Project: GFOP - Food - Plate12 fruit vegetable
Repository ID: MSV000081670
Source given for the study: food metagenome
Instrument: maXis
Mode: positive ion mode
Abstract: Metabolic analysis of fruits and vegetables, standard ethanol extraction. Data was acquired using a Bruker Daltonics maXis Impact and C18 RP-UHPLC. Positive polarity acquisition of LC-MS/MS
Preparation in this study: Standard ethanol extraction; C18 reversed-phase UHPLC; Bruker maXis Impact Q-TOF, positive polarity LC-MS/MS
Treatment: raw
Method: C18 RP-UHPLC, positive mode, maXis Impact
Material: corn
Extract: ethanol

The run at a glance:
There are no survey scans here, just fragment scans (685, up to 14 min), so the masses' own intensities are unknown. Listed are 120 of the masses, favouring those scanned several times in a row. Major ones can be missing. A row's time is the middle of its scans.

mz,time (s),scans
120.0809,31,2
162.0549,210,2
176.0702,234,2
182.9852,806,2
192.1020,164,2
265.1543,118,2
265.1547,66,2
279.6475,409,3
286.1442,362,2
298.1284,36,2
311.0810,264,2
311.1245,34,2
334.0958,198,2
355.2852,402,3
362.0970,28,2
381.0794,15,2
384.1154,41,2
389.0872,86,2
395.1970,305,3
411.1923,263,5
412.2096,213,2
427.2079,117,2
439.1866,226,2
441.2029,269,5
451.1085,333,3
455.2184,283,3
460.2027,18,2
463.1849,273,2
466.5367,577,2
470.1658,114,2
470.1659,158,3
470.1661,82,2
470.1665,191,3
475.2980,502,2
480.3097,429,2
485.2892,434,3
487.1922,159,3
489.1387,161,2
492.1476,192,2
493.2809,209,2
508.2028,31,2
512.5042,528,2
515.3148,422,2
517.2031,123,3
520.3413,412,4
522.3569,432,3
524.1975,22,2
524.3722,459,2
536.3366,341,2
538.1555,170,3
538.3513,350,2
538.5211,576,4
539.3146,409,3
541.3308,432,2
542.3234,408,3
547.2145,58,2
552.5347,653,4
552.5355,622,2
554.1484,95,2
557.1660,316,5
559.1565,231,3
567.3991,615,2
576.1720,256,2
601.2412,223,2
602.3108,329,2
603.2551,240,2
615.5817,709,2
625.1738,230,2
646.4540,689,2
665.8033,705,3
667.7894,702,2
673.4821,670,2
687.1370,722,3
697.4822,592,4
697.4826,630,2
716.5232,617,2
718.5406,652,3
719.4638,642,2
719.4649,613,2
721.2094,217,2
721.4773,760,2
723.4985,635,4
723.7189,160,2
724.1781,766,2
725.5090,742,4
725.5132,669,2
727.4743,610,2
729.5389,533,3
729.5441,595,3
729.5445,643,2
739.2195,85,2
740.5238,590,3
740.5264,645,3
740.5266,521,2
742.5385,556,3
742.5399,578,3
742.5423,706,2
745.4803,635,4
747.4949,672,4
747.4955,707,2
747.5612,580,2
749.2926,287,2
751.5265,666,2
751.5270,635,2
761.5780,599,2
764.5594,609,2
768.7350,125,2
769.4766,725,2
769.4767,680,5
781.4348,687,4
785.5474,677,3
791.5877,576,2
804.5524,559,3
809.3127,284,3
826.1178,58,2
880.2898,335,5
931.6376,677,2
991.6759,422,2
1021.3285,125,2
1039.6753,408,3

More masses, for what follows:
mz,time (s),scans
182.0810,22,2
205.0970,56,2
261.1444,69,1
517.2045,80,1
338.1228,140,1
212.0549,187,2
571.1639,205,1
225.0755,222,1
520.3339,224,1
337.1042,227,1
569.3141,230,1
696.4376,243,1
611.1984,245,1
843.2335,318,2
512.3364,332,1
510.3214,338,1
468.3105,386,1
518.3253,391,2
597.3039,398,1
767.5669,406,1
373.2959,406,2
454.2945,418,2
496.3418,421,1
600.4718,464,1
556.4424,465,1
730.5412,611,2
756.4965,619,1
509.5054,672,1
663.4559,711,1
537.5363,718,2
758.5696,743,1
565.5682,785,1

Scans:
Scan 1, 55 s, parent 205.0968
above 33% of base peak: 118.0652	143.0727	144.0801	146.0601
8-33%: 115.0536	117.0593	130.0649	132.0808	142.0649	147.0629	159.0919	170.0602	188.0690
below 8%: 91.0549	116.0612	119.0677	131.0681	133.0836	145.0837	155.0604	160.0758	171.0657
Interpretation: Putatively Tryptophan (C11H12N2O2, [M+H]+): [nH]1cc(CC(N)C(=O)O)c2ccccc12.
Peaks:
91.0549: C7H7+
115.0536: C9H7+
118.0652: C8H8N+ (piece *c1c[nH]c2ccccc12)
130.0649: C9H8N+ indolylmethyl (quinolinium)
132.0808: C9H10N+ (piece *Cc1c[nH]c2ccccc12)
142.0649: C10H8N+
143.0727: C10H9N+•
144.0801: C10H10N+
146.0601: C9H8NO+
159.0919: C10H11N2+ tryptophan immonium
170.0602: C11H8NO+

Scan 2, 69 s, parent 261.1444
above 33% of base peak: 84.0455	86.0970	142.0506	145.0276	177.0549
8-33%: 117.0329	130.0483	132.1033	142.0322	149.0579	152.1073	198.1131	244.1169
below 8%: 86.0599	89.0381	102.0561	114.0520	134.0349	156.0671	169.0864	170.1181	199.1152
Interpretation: Likely gamma-Glutamylleucine, CC(C)CC(NC(=O)CCC(N)C(=O)O)C(=O)O or a close isomer (C11H20N2O5, [M+H]+). (p = 0.87). Likely class: Carboxylic acids and derivatives.
Peaks:
84.0455: C4H6NO+
86.0599: C4H8NO+
86.0970: C5H12N+
89.0381: C7H5+
102.0561: C4H8NO2+
117.0329: C8H5O+
132.1033: C6H14NO2+
142.0506: C6H8NO3+
152.1073: C9H14NO+
169.0864: C9H13O3+
198.1131: C10H16NO3+
244.1169: C11H18NO5+
Structure candidates for C11H20N2O5 [M+H]+, most likely first:
gamma-Glutamylleucine, CC(C)CC(NC(=O)CCC(N)C(=O)O)C(=O)O: 0.45
gamma-Glu-Ile, CCC(C)C(NC(=O)CCC(N)C(=O)O)C(=O)O: 0.05
CC(C)CC(NC(CCC(N)=O)C(=O)O)C(=O)O: 0.04
Glu-Leu, CC(C)CC(NC(=O)C(N)CCC(=O)O)C(=O)O: 0.03
other: 0.43

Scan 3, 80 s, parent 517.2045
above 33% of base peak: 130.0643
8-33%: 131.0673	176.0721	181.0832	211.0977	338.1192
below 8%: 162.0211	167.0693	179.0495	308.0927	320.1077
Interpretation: Tentatively O=C(Cc1c[nH]c2ccccc12)OC1C(O)C(O)C(O)C(OC2OC(CO)C(O)C(O)C2O)C1O or a related isomer (C22H29NO12, [M+NH4]+). (p = 0.51). Likely class: Indoles and derivatives.
Peaks:
130.0643: C9H8N+
167.0693: C9H11O3+
176.0721: C10H10NO2+
179.0495: C13H7O+
181.0832: C5H13N2O5+
211.0977: C11H15O4+
Structure candidates for C22H29NO12 [M+NH4]+, most likely first:
O=C(Cc1c[nH]c2ccccc12)OC1C(O)C(O)C(O)C(OC2OC(CO)C(O)C(O)C2O)C1O: 0.13
O=C(Cc1c[nH]c2ccccc12)OC1C(O)C(O)C(OC2OC(CO)C(O)C(O)C2O)C(O)C1O: 0.09
O=C(Cc1c[nH]c2ccccc12)OC1C(O)C(O)C(O)C(O)C1OC1OC(CO)C(O)C(O)C1O: 0.03
other: 0.75

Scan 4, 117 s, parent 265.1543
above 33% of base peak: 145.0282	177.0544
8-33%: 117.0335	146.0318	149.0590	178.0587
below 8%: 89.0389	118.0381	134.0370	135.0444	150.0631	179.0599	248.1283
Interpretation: Neutral formula C14H20N2O3 ([M+H]+); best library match Feruloylputrescine, SMILES COc1cc(C=CC(=O)NCCCCN)ccc1O. Belongs to Phenylpropanoids and polyketides / Cinnamic acids and derivatives.
Peaks:
89.0389: C7H5+
117.0335: C8H5O+
135.0444: C8H7O2+
145.0282: C9H5O2+
149.0590: C9H9O2+ (piece *C=Cc1ccc(O)c(OC)c1)
177.0544: C10H9O3+ feruloyl acylium
248.1283: C14H18NO3+

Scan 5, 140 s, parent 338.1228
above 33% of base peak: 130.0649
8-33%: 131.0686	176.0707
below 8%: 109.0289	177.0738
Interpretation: Tentatively 1-DL-(Indole-3-acetyl)-myo-inositol, O=C(Cc1c[nH]c2ccccc12)OC1C(O)C(O)C(O)C(O)C1O or a related isomer (C16H19NO7, [M+H]+). (p = 0.51). Likely class: Indoles and derivatives.
Peaks:
130.0649: C9H8N+
176.0707: C10H10NO2+
Structure candidates for C16H19NO7 [M+H]+, most likely first:
1-DL-(Indole-3-acetyl)-myo-inositol, O=C(Cc1c[nH]c2ccccc12)OC1C(O)C(O)C(O)C(O)C1O: 0.26
Iaa-glucose, O=C(Cc1c[nH]c2ccccc12)OC1OC(CO)C(O)C(O)C1O: 0.15
other: 0.59

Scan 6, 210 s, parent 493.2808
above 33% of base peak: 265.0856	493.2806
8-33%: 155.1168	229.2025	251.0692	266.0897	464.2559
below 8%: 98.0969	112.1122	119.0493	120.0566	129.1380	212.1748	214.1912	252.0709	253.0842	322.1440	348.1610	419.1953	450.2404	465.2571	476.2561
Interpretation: Tentatively O=C1C2c3cc(ccc3OC2c2ccc(O)cc2)C2CC(O)=NCCCN1CCCCNCCCN2 or a related isomer (C28H36N4O4, [M+H]+). (p = 0.51).
Peaks:
98.0969: C6H12N+
112.1122: C7H14N+
119.0493: C8H7O+
120.0566: C6H6N3+
129.1380: C7H17N2+
212.1748: C11H22N3O+
214.1912: C11H24N3O+
229.2025: C11H25N4O+
265.0856: C17H13O3+
322.1440: C20H20NO3+
419.1953: C25H27N2O4+
450.2404: C26H32N3O4+
464.2559: C27H34N3O4+
476.2561: C28H34N3O4+
493.2806: precursor
Structure candidates for C28H36N4O4 [M+H]+, most likely first:
O=C1C2c3cc(ccc3OC2c2ccc(O)cc2)C2CC(O)=NCCCN1CCCCNCCCN2: 0.35
O=C1CC2NCCCNCCCCN(CCCN1)C(=O)C=Cc1ccc(O)c(c1)Oc1ccc2cc1: 0.12
O=C1CC2NCCCNCCCCN(CCCN1)C(=O)C1c3c(cccc32)OC1c1ccc(O)cc1: 0.11
O=C1CC2NCCCCNCCCN(CCCN1)C(=O)C1c3cc2ccc3OC1c1ccc(O)cc1: 0.06
other: 0.36

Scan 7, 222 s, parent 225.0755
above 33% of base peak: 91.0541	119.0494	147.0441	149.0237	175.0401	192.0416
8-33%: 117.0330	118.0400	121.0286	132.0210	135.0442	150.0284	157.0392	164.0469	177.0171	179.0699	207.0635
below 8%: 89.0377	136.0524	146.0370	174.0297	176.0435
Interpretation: Level 3: C11H12O5 | [M+H]+ | Sinapic acid or isomer | O(C)c1cc(C=CC(=O)O)cc(OC)c1O. Belongs to Cinnamic acids and derivatives.
Peaks:
89.0377: C7H5+
91.0541: C7H7+
117.0330: C8H5O+
119.0494: C8H7O+
121.0286: C7H5O2+
135.0442: C8H7O2+
147.0441: C9H7O2+
149.0237: C8H5O3+
164.0469: C9H8O3+•
175.0401: C10H7O3+
179.0699: C10H11O3+
192.0416: C10H8O4+•

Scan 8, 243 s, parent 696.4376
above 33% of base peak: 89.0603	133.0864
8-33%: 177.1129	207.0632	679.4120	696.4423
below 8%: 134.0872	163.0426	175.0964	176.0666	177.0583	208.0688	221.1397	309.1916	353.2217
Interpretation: [M+NH4]+ of C30H62O16, probably HO-PEG15-OH, OCCOCCOCCOCCOCCOCCOCCOCCOCCOCCOCCOCCOCCOCCOCCO. (p = 0.73). Likely class: Organooxygen compounds.
Peaks:
89.0603: C4H9O2+ (piece *CCOCCO)
133.0864: C6H13O3+ (piece *CCOCCOCCO)
175.0964: C8H15O4+
177.1129: C8H17O4+ (piece *CCOCCOCCOCCO)
221.1397: C10H21O5+ (piece *CCOCCOCCOCCOCCO)
309.1916: C14H29O7+ (piece *CCOCCOCCOCCOCCOCCOCCO)
679.4120: C30H63O16+
696.4423: precursor
Structure candidates for C30H62O16 [M+NH4]+, most likely first:
HO-PEG15-OH, OCCOCCOCCOCCOCCOCCOCCOCCOCCOCCOCCOCCOCCOCCOCCO: 0.73
other: 0.27

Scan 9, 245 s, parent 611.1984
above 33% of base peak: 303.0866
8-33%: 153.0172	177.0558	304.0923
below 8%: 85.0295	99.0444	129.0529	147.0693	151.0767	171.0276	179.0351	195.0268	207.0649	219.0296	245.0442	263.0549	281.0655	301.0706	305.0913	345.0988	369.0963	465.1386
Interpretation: Tentatively Hesperidin, COc1ccc(C2CC(=O)c3c(O)cc(OC4OC(COC5OC(C)C(O)C(O)C5O)C(O)C(O)C4O)cc3O2)cc1O or a related isomer (C28H34O15, [M+H]+). (p = 0.52). Likely class: Flavonoids.
Peaks:
85.0295: C4H5O2+
177.0558: C10H9O3+
207.0649: C11H11O4+
263.0549: C13H11O6+
301.0706: C16H13O6+
303.0866: C16H15O6+

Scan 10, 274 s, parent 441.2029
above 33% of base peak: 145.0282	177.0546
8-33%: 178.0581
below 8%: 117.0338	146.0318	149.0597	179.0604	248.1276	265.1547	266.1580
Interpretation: [M+H]+, C24H28N2O6, c1(OC)cc(C=CC(=O)NCCCCNC(=O)C=Cc2ccc(O)c(OC)c2)ccc1O, Diferuloyl putrescine [level 2].
Peaks:
117.0338: C8H5O+
145.0282: C9H5O2+
149.0597: C9H9O2+ (piece *C=Cc1ccc(O)c(OC)c1)
177.0546: C10H9O3+ feruloyl acylium
248.1276: C14H18NO3+ (piece *CCCCNC(=O)C=Cc1ccc(O)c(OC)c1)
265.1547: C14H21N2O3+ (piece *NCCCCNC(=O)C=Cc1ccc(O)c(OC)c1)

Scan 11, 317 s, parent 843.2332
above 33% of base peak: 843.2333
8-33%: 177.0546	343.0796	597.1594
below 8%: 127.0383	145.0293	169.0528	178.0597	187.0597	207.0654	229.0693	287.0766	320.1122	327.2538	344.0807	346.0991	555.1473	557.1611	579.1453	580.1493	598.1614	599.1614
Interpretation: Tentatively COc1cc(C=CC(=O)OCC2OC(COC(C)=O)(OC3OC(COC(C)=O)C(O)C(O)C3OC(C)=O)C(OC(=O)C=Cc3ccc(O)c(OC)c3)C2O)ccc1O or a related isomer (C38H44O20, [M+Na]+). (p = 0.52).
Peaks:
127.0383: C6H7O3+
145.0293: C9H5O2+
177.0546: C10H9O3+
187.0597: C8H11O5+
207.0654: C11H11O4+
287.0766: C12H15O8+
327.2538: C19H35O4+
557.1611: C26H30NaO12+
843.2333: precursor
Structure candidates for C38H44O20 [M+Na]+, most likely first:
COc1cc(C=CC(=O)OCC2OC(COC(C)=O)(OC3OC(COC(C)=O)C(O)C(O)C3OC(C)=O)C(OC(=O)C=Cc3ccc(O)c(OC)c3)C2O)ccc1O: 0.08
COc1cc(C=CC(=O)OCC2OC(CO)(OC3OC(COC(C)=O)C(O)C(O)C3OC(C)=O)C(OC(=O)C=Cc3ccc(O)c(OC)c3)C2OC(C)=O)ccc1O (in silico): 0.06
COc1cc(C=CC(=O)OCC2OC(CO)(OC3OC(COC(C)=O)C(O)C(OC(C)=O)C3O)C(OC(=O)C=Cc3ccc(O)c(OC)c3)C2OC(C)=O)ccc1O (in silico): 0.03
other: 0.83

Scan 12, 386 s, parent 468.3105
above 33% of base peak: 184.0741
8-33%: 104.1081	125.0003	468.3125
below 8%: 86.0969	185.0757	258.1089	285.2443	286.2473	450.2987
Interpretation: LPC 14:0, C22H46NO7P, [M+H]+; lysophosphatidylcholine by its class-specific fragments. Branching and the place of the chain on the backbone are not determined.
Peaks:
104.1081: C5H14NO+
125.0003: C2H6O4P+
184.0741: C5H15NO4P+
285.2443: C17H33O3+
450.2987: C22H45NO6P+
468.3125: precursor

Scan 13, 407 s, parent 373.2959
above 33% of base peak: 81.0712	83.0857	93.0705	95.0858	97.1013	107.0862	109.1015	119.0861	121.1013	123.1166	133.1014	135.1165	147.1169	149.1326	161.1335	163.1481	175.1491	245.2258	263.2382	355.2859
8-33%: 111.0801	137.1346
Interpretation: Tentatively the lipid MG 18:1;O (C21H40O5, [M+H]+). (p = 0.67).
Peaks:
83.0857: C6H11+
93.0705: C7H9+
95.0858: C7H11+
97.1013: C7H13+
107.0862: C8H11+
109.1015: C8H13+
111.0801: C7H11O+
119.0861: C9H11+
121.1013: C9H13+
123.1166: C9H15+
133.1014: C10H13+
135.1165: C10H15+
147.1169: C11H15+
149.1326: C11H17+
161.1335: C12H17+
163.1481: C12H19+
175.1491: C13H19+
245.2258: C18H29+
263.2382: C18H31O+
355.2859: C21H39O4+

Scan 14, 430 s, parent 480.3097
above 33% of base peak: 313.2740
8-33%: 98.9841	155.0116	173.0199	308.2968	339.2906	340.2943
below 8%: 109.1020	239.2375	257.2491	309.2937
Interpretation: [M+H]+ of LPE 18:1, C23H46NO7P (rule-based lipid annotation).
Peaks:
98.9841: H4O4P+
109.1020: C8H13+
155.0116: C3H8O5P+
173.0199: C3H10O6P+
239.2375: C16H31O+
308.2968: C20H38NO+
313.2740: C19H37O3+
339.2906: C21H39O3+

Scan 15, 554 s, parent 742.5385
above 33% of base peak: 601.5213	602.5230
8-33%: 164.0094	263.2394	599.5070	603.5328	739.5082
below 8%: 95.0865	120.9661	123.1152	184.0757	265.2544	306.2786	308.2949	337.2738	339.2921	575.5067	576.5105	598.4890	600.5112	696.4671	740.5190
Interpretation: [M+H]+ of PE 36:3, C41H76NO8P (rule-based lipid annotation).
Peaks:
265.2544: C18H33O+
599.5070: C39H67O4+
601.5213: C39H69O4+
603.5328: C39H71O4+

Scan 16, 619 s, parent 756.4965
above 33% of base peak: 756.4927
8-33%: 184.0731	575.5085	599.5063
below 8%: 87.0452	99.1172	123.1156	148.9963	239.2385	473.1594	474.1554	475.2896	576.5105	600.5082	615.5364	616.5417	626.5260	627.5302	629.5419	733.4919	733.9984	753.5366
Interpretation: Probably LPC 36:10, C44H70NO7P, as [M+H]+. A better scan would help confirm this. (p = 0.72).
Peaks:
87.0452: C4H7O2+
99.1172: C7H15+
184.0731: C5H15NO4P+
239.2385: C16H31O+
599.5063: C39H67O4+
616.5417: C43H70NO+
626.5260: C41H70O4+•
756.4927: precursor

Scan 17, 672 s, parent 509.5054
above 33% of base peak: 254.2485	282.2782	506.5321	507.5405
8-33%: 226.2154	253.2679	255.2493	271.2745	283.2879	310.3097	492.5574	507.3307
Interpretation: Likely N-[2-(tetradecanoylamino)ethyl]hexadecanamide, CCCCCCCCCCCCCCCC(=O)NCCNC(=O)CCCCCCCCCCCCC or a close isomer (C32H64N2O2, [M+H]+). A better scan would help confirm this. (p = 0.71).
Peaks:
226.2154: C14H28NO+
254.2485: C16H32NO+
271.2745: C16H35N2O+
282.2782: C18H36NO+
310.3097: C20H40NO+

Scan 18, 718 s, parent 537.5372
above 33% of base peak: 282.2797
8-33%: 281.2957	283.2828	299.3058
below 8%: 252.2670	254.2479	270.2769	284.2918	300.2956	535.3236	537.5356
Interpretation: Tentatively N-[2-(hexadecanoylamino)ethyl]hexadecanamide, CCCCCCCCCCCCCCCC(=O)NCCNC(=O)CCCCCCCCCCCCCCC or a related isomer (C34H68N2O2, [M+H]+). (p = 0.68). Likely class: Fatty Acyls.
Peaks:
281.2957: C18H37N2+
282.2797: C18H36NO+
299.3058: C18H39N2O+
537.5356: precursor

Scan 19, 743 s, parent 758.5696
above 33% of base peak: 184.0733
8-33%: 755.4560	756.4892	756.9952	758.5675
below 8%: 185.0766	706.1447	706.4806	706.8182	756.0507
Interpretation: phosphatidylcholine; PC 34:2; C42H80NO8P; [M+H]+.
Peaks:
184.0733: C5H15NO4P+
758.5675: precursor

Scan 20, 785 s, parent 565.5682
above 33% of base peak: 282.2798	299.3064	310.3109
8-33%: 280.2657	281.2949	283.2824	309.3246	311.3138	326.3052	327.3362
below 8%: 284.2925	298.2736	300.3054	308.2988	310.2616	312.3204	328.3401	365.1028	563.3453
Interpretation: Tentatively N-[2-(hexadecanoylamino)ethyl]octadecanamide, CCCCCCCCCCCCCCCCCC(=O)NCCNC(=O)CCCCCCCCCCCCCCC or a related isomer (C36H72N2O2, [M+H]+). (p = 0.57). Likely class: Fatty Acyls.
Peaks:
280.2657: C18H34NO+
281.2949: C18H37N2+
282.2798: C18H36NO+
298.2736: C18H36NO2+
299.3064: C18H39N2O+
309.3246: C20H41N2+
310.3109: C20H40NO+
326.3052: C20H40NO2+
327.3362: C20H43N2O+

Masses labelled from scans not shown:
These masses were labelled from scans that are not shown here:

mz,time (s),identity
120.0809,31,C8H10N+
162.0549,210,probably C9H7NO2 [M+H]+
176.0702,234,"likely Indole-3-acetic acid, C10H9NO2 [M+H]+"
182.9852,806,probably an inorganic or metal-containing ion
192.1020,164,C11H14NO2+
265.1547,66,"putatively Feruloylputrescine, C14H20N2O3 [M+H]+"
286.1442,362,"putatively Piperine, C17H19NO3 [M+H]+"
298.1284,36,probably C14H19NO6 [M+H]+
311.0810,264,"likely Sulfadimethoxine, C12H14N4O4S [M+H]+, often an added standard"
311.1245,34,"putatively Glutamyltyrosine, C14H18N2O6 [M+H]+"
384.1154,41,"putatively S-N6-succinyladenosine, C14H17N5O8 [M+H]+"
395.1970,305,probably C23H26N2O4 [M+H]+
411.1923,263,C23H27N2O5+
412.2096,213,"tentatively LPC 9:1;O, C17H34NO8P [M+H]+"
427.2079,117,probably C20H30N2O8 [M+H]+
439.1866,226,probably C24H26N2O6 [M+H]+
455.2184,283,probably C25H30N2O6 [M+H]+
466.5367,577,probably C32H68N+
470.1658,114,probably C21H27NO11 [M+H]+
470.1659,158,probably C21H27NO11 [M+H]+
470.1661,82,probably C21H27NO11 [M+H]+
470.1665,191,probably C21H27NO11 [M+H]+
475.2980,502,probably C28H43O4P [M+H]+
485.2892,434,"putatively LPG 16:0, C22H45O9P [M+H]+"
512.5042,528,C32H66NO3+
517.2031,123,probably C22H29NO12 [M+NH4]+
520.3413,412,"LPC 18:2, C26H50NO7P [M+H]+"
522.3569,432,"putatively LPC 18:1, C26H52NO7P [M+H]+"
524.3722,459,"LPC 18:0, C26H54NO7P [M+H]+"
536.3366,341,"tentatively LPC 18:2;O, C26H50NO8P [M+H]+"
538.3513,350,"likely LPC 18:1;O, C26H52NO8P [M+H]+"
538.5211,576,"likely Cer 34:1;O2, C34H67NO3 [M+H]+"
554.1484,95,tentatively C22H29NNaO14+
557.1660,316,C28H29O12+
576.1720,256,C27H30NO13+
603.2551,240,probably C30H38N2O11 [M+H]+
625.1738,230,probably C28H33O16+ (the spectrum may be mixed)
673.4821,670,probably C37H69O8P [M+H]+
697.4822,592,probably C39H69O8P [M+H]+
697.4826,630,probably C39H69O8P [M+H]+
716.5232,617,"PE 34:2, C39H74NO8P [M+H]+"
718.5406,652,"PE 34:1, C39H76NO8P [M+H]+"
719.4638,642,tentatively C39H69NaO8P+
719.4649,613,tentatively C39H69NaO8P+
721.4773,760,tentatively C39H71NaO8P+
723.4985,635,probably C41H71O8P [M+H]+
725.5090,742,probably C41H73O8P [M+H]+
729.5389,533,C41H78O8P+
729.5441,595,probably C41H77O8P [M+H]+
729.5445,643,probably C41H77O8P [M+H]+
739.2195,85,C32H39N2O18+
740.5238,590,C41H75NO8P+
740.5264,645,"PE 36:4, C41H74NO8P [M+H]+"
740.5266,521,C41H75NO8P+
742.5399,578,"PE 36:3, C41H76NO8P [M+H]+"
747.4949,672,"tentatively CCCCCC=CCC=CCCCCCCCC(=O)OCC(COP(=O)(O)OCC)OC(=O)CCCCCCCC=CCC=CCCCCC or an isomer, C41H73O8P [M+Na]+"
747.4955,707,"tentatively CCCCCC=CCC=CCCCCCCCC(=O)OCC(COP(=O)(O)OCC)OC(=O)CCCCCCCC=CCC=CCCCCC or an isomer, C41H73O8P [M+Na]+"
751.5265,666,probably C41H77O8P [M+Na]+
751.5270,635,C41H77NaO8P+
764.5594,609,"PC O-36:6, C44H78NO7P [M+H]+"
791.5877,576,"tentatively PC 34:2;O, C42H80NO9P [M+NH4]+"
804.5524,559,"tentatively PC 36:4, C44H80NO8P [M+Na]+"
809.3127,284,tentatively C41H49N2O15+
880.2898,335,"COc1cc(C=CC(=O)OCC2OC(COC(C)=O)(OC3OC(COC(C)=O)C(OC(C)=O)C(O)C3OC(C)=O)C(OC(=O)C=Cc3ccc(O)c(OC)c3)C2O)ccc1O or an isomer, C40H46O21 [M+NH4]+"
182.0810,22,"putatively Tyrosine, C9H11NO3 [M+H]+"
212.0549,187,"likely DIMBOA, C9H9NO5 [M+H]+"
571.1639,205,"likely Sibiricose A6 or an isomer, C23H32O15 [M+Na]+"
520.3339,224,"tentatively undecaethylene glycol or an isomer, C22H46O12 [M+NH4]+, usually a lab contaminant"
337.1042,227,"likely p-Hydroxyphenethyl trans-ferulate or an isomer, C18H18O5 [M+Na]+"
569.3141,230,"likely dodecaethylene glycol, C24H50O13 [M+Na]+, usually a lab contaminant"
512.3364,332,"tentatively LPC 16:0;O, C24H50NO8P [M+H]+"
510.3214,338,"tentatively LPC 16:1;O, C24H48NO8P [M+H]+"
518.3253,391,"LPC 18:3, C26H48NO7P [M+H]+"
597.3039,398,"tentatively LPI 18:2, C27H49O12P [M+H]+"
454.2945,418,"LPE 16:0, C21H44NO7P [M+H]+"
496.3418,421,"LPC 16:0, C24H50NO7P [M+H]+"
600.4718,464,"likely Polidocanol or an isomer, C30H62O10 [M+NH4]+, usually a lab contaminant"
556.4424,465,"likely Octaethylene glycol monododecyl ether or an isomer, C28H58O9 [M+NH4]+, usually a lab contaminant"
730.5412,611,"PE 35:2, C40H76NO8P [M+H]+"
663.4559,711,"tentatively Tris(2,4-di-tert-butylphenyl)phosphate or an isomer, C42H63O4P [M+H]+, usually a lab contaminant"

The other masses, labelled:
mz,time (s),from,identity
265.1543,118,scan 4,"putatively Feruloylputrescine, C14H20N2O3 [M+H]+"
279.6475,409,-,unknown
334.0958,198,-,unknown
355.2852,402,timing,probably [M+H-H2O]+ of the molecule that gives 373.2959 (tentatively MG 18:1;O)
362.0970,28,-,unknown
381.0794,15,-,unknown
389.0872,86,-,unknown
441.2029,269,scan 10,"putatively Diferuloyl putrescine, C24H28N2O6 [M+H]+"
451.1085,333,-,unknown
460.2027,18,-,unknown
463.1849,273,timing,probably [M+Na]+ of the molecule that gives 441.2029 (putatively Diferuloyl putrescine)
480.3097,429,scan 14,"LPE 18:1, C23H46NO7P [M+H]+"
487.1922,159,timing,probably [M+NH4]+ of the molecule that gives 470.1659 (C21H27NO11)
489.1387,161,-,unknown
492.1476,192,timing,probably [M+Na]+ of the molecule that gives 470.1665 (C21H27NO11)
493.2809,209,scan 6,"tentatively O=C1C2c3cc(ccc3OC2c2ccc(O)cc2)C2CC(O)=NCCCN1CCCCNCCCN2 or an isomer, C28H36N4O4 [M+H]+"
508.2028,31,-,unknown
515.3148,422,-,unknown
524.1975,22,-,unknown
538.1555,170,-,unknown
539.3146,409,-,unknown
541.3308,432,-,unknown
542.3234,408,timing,probably [M+Na]+ of the molecule that gives 520.3413 (LPC 18:2)
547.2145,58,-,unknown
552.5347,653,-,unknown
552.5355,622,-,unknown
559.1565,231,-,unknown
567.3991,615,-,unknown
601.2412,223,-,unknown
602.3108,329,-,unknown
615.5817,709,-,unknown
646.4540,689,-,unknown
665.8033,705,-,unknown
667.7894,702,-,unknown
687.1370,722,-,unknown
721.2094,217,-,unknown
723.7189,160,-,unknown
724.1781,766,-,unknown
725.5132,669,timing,probably [M+H]+ of the molecule that gives 747.4949 (C41H73O8P)
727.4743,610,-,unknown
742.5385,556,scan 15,"PE 36:3, C41H76NO8P [M+H]+"
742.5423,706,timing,probably [M+NH4]+ of the molecule that gives 747.4955 (C41H73O8P)
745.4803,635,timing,probably [M+Na]+ of the molecule that gives 723.4985 (C41H71O8P)
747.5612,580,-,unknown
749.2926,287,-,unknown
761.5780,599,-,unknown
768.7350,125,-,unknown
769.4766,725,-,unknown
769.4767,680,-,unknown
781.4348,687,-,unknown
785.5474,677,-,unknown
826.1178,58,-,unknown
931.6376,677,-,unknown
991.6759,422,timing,probably [2M+H]+ of the molecule that gives 496.3418 (LPC 16:0)
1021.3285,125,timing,probably [2M+Na]+ of the molecule that gives 517.2031 (C22H29NO12)
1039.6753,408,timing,probably [2M+H]+ of the molecule that gives 520.3413 (LPC 18:2)
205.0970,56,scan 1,"putatively Tryptophan, C11H12N2O2 [M+H]+"
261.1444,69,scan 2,"likely gamma-Glutamylleucine or an isomer, C11H20N2O5 [M+H]+"
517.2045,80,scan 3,"tentatively O=C(Cc1c[nH]c2ccccc12)OC1C(O)C(O)C(O)C(OC2OC(CO)C(O)C(O)C2O)C1O or an isomer, C22H29NO12 [M+NH4]+"
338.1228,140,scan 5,"tentatively 1-DL-(Indole-3-acetyl)-myo-inositol or an isomer, C16H19NO7 [M+H]+"
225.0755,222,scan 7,"tentatively Sinapic acid or an isomer, C11H12O5 [M+H]+"
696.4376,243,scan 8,"likely HO-PEG15-OH, C30H62O16 [M+NH4]+, usually a lab contaminant"
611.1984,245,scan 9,"tentatively Hesperidin or an isomer, C28H34O15 [M+H]+"
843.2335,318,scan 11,"tentatively COc1cc(C=CC(=O)OCC2OC(COC(C)=O)(OC3OC(COC(C)=O)C(O)C(O)C3OC(C)=O)C(OC(=O)C=Cc3ccc(O)c(OC)c3)C2O)ccc1O or an isomer, C38H44O20 [M+Na]+"
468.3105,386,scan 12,"LPC 14:0, C22H46NO7P [M+H]+"
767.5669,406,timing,probably [2M+Na]+ of the molecule that gives 373.2959 (tentatively MG 18:1;O)
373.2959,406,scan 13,"tentatively MG 18:1;O, C21H40O5 [M+H]+"
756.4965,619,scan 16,"likely LPC 36:10, C44H70NO7P [M+H]+"
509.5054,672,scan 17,"likely N-[2-(tetradecanoylamino)ethyl]hexadecanamide or an isomer, C32H64N2O2 [M+H]+, usually a lab contaminant"
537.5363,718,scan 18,"tentatively N-[2-(hexadecanoylamino)ethyl]hexadecanamide or an isomer, C34H68N2O2 [M+H]+, usually a lab contaminant"
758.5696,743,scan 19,"PC 34:2, C42H80NO8P [M+H]+"
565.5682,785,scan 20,"tentatively N-[2-(hexadecanoylamino)ethyl]octadecanamide or an isomer, C36H72N2O2 [M+H]+, usually a lab contaminant"

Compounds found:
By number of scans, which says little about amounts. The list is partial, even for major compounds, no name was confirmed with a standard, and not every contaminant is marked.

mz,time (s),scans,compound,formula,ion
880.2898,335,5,COc1cc(C=CC(=O)OCC2OC(COC(C)=O)(OC3OC(COC(C)=O)C(OC(C)=O)C(O)C3OC(C)=O)C(OC(=O)C=Cc3ccc(O)c(OC)c3)C2O)ccc1O or an isomer,C40H46O21,[M+NH4]+
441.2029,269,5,putatively Diferuloyl putrescine,C24H28N2O6,[M+H]+
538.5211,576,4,likely Cer 34:1;O2,C34H67NO3,[M+H]+
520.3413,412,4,LPC 18:2,C26H50NO7P,[M+H]+
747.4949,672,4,tentatively CCCCCC=CCC=CCCCCCCCC(=O)OCC(COP(=O)(O)OCC)OC(=O)CCCCCCCC=CCC=CCCCCC or an isomer,C41H73O8P,[M+Na]+
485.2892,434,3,putatively LPG 16:0,C22H45O9P,[M+H]+
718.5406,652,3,PE 34:1,C39H76NO8P,[M+H]+
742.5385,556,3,PE 36:3,C41H76NO8P,[M+H]+
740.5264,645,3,PE 36:4,C41H74NO8P,[M+H]+
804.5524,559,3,tentatively PC 36:4,C44H80NO8P,[M+Na]+
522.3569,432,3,putatively LPC 18:1,C26H52NO7P,[M+H]+
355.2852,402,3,tentatively MG 18:1;O,C21H40O5,probably [M+H-H2O]+
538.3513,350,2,likely LPC 18:1;O,C26H52NO8P,[M+H]+
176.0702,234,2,likely Indole-3-acetic acid,C10H9NO2,[M+H]+
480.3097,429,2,LPE 18:1,C23H46NO7P,[M+H]+
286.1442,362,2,putatively Piperine,C17H19NO3,[M+H]+
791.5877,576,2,tentatively PC 34:2;O,C42H80NO9P,[M+NH4]+
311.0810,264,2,"likely Sulfadimethoxine, often an added standard",C12H14N4O4S,[M+H]+
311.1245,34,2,putatively Glutamyltyrosine,C14H18N2O6,[M+H]+
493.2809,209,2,tentatively O=C1C2c3cc(ccc3OC2c2ccc(O)cc2)C2CC(O)=NCCCN1CCCCNCCCN2 or an isomer,C28H36N4O4,[M+H]+
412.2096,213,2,tentatively LPC 9:1;O,C17H34NO8P,[M+H]+
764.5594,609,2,PC O-36:6,C44H78NO7P,[M+H]+
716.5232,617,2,PE 34:2,C39H74NO8P,[M+H]+
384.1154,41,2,putatively S-N6-succinyladenosine,C14H17N5O8,[M+H]+
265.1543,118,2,putatively Feruloylputrescine,C14H20N2O3,[M+H]+
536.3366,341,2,tentatively LPC 18:2;O,C26H50NO8P,[M+H]+
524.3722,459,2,LPC 18:0,C26H54NO7P,[M+H]+
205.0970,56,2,putatively Tryptophan,C11H12N2O2,[M+H]+
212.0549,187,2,likely DIMBOA,C9H9NO5,[M+H]+
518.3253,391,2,LPC 18:3,C26H48NO7P,[M+H]+
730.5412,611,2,PE 35:2,C40H76NO8P,[M+H]+
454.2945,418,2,LPE 16:0,C21H44NO7P,[M+H]+
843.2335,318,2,tentatively COc1cc(C=CC(=O)OCC2OC(COC(C)=O)(OC3OC(COC(C)=O)C(O)C(O)C3OC(C)=O)C(OC(=O)C=Cc3ccc(O)c(OC)c3)C2O)ccc1O or an isomer,C38H44O20,[M+Na]+
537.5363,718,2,"tentatively N-[2-(hexadecanoylamino)ethyl]hexadecanamide or an isomer, usually a lab contaminant",C34H68N2O2,[M+H]+
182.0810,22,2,putatively Tyrosine,C9H11NO3,[M+H]+
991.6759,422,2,LPC 16:0,C24H50NO7P,probably [2M+H]+
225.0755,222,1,tentatively Sinapic acid or an isomer,C11H12O5,[M+H]+
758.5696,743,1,PC 34:2,C42H80NO8P,[M+H]+
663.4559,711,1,"tentatively Tris(2,4-di-tert-butylphenyl)phosphate or an isomer, usually a lab contaminant",C42H63O4P,[M+H]+
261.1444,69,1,likely gamma-Glutamylleucine or an isomer,C11H20N2O5,[M+H]+
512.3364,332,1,tentatively LPC 16:0;O,C24H50NO8P,[M+H]+
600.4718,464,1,"likely Polidocanol or an isomer, usually a lab contaminant",C30H62O10,[M+NH4]+
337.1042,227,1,likely p-Hydroxyphenethyl trans-ferulate or an isomer,C18H18O5,[M+Na]+
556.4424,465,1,"likely Octaethylene glycol monododecyl ether or an isomer, usually a lab contaminant",C28H58O9,[M+NH4]+
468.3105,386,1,LPC 14:0,C22H46NO7P,[M+H]+
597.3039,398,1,tentatively LPI 18:2,C27H49O12P,[M+H]+
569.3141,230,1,"likely dodecaethylene glycol, usually a lab contaminant",C24H50O13,[M+Na]+
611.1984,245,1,tentatively Hesperidin or an isomer,C28H34O15,[M+H]+
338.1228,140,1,tentatively 1-DL-(Indole-3-acetyl)-myo-inositol or an isomer,C16H19NO7,[M+H]+
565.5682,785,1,"tentatively N-[2-(hexadecanoylamino)ethyl]octadecanamide or an isomer, usually a lab contaminant",C36H72N2O2,[M+H]+
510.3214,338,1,tentatively LPC 16:1;O,C24H48NO8P,[M+H]+
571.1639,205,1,likely Sibiricose A6 or an isomer,C23H32O15,[M+Na]+
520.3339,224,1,"tentatively undecaethylene glycol or an isomer, usually a lab contaminant",C22H46O12,[M+NH4]+
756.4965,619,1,likely LPC 36:10,C44H70NO7P,[M+H]+
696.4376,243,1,"likely HO-PEG15-OH, usually a lab contaminant",C30H62O16,[M+NH4]+
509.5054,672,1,"likely N-[2-(tetradecanoylamino)ethyl]hexadecanamide or an isomer, usually a lab contaminant",C32H64N2O2,[M+H]+
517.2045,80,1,tentatively O=C(Cc1c[nH]c2ccccc12)OC1C(O)C(O)C(O)C(OC2OC(CO)C(O)C(O)C2O)C1O or an isomer,C22H29NO12,[M+NH4]+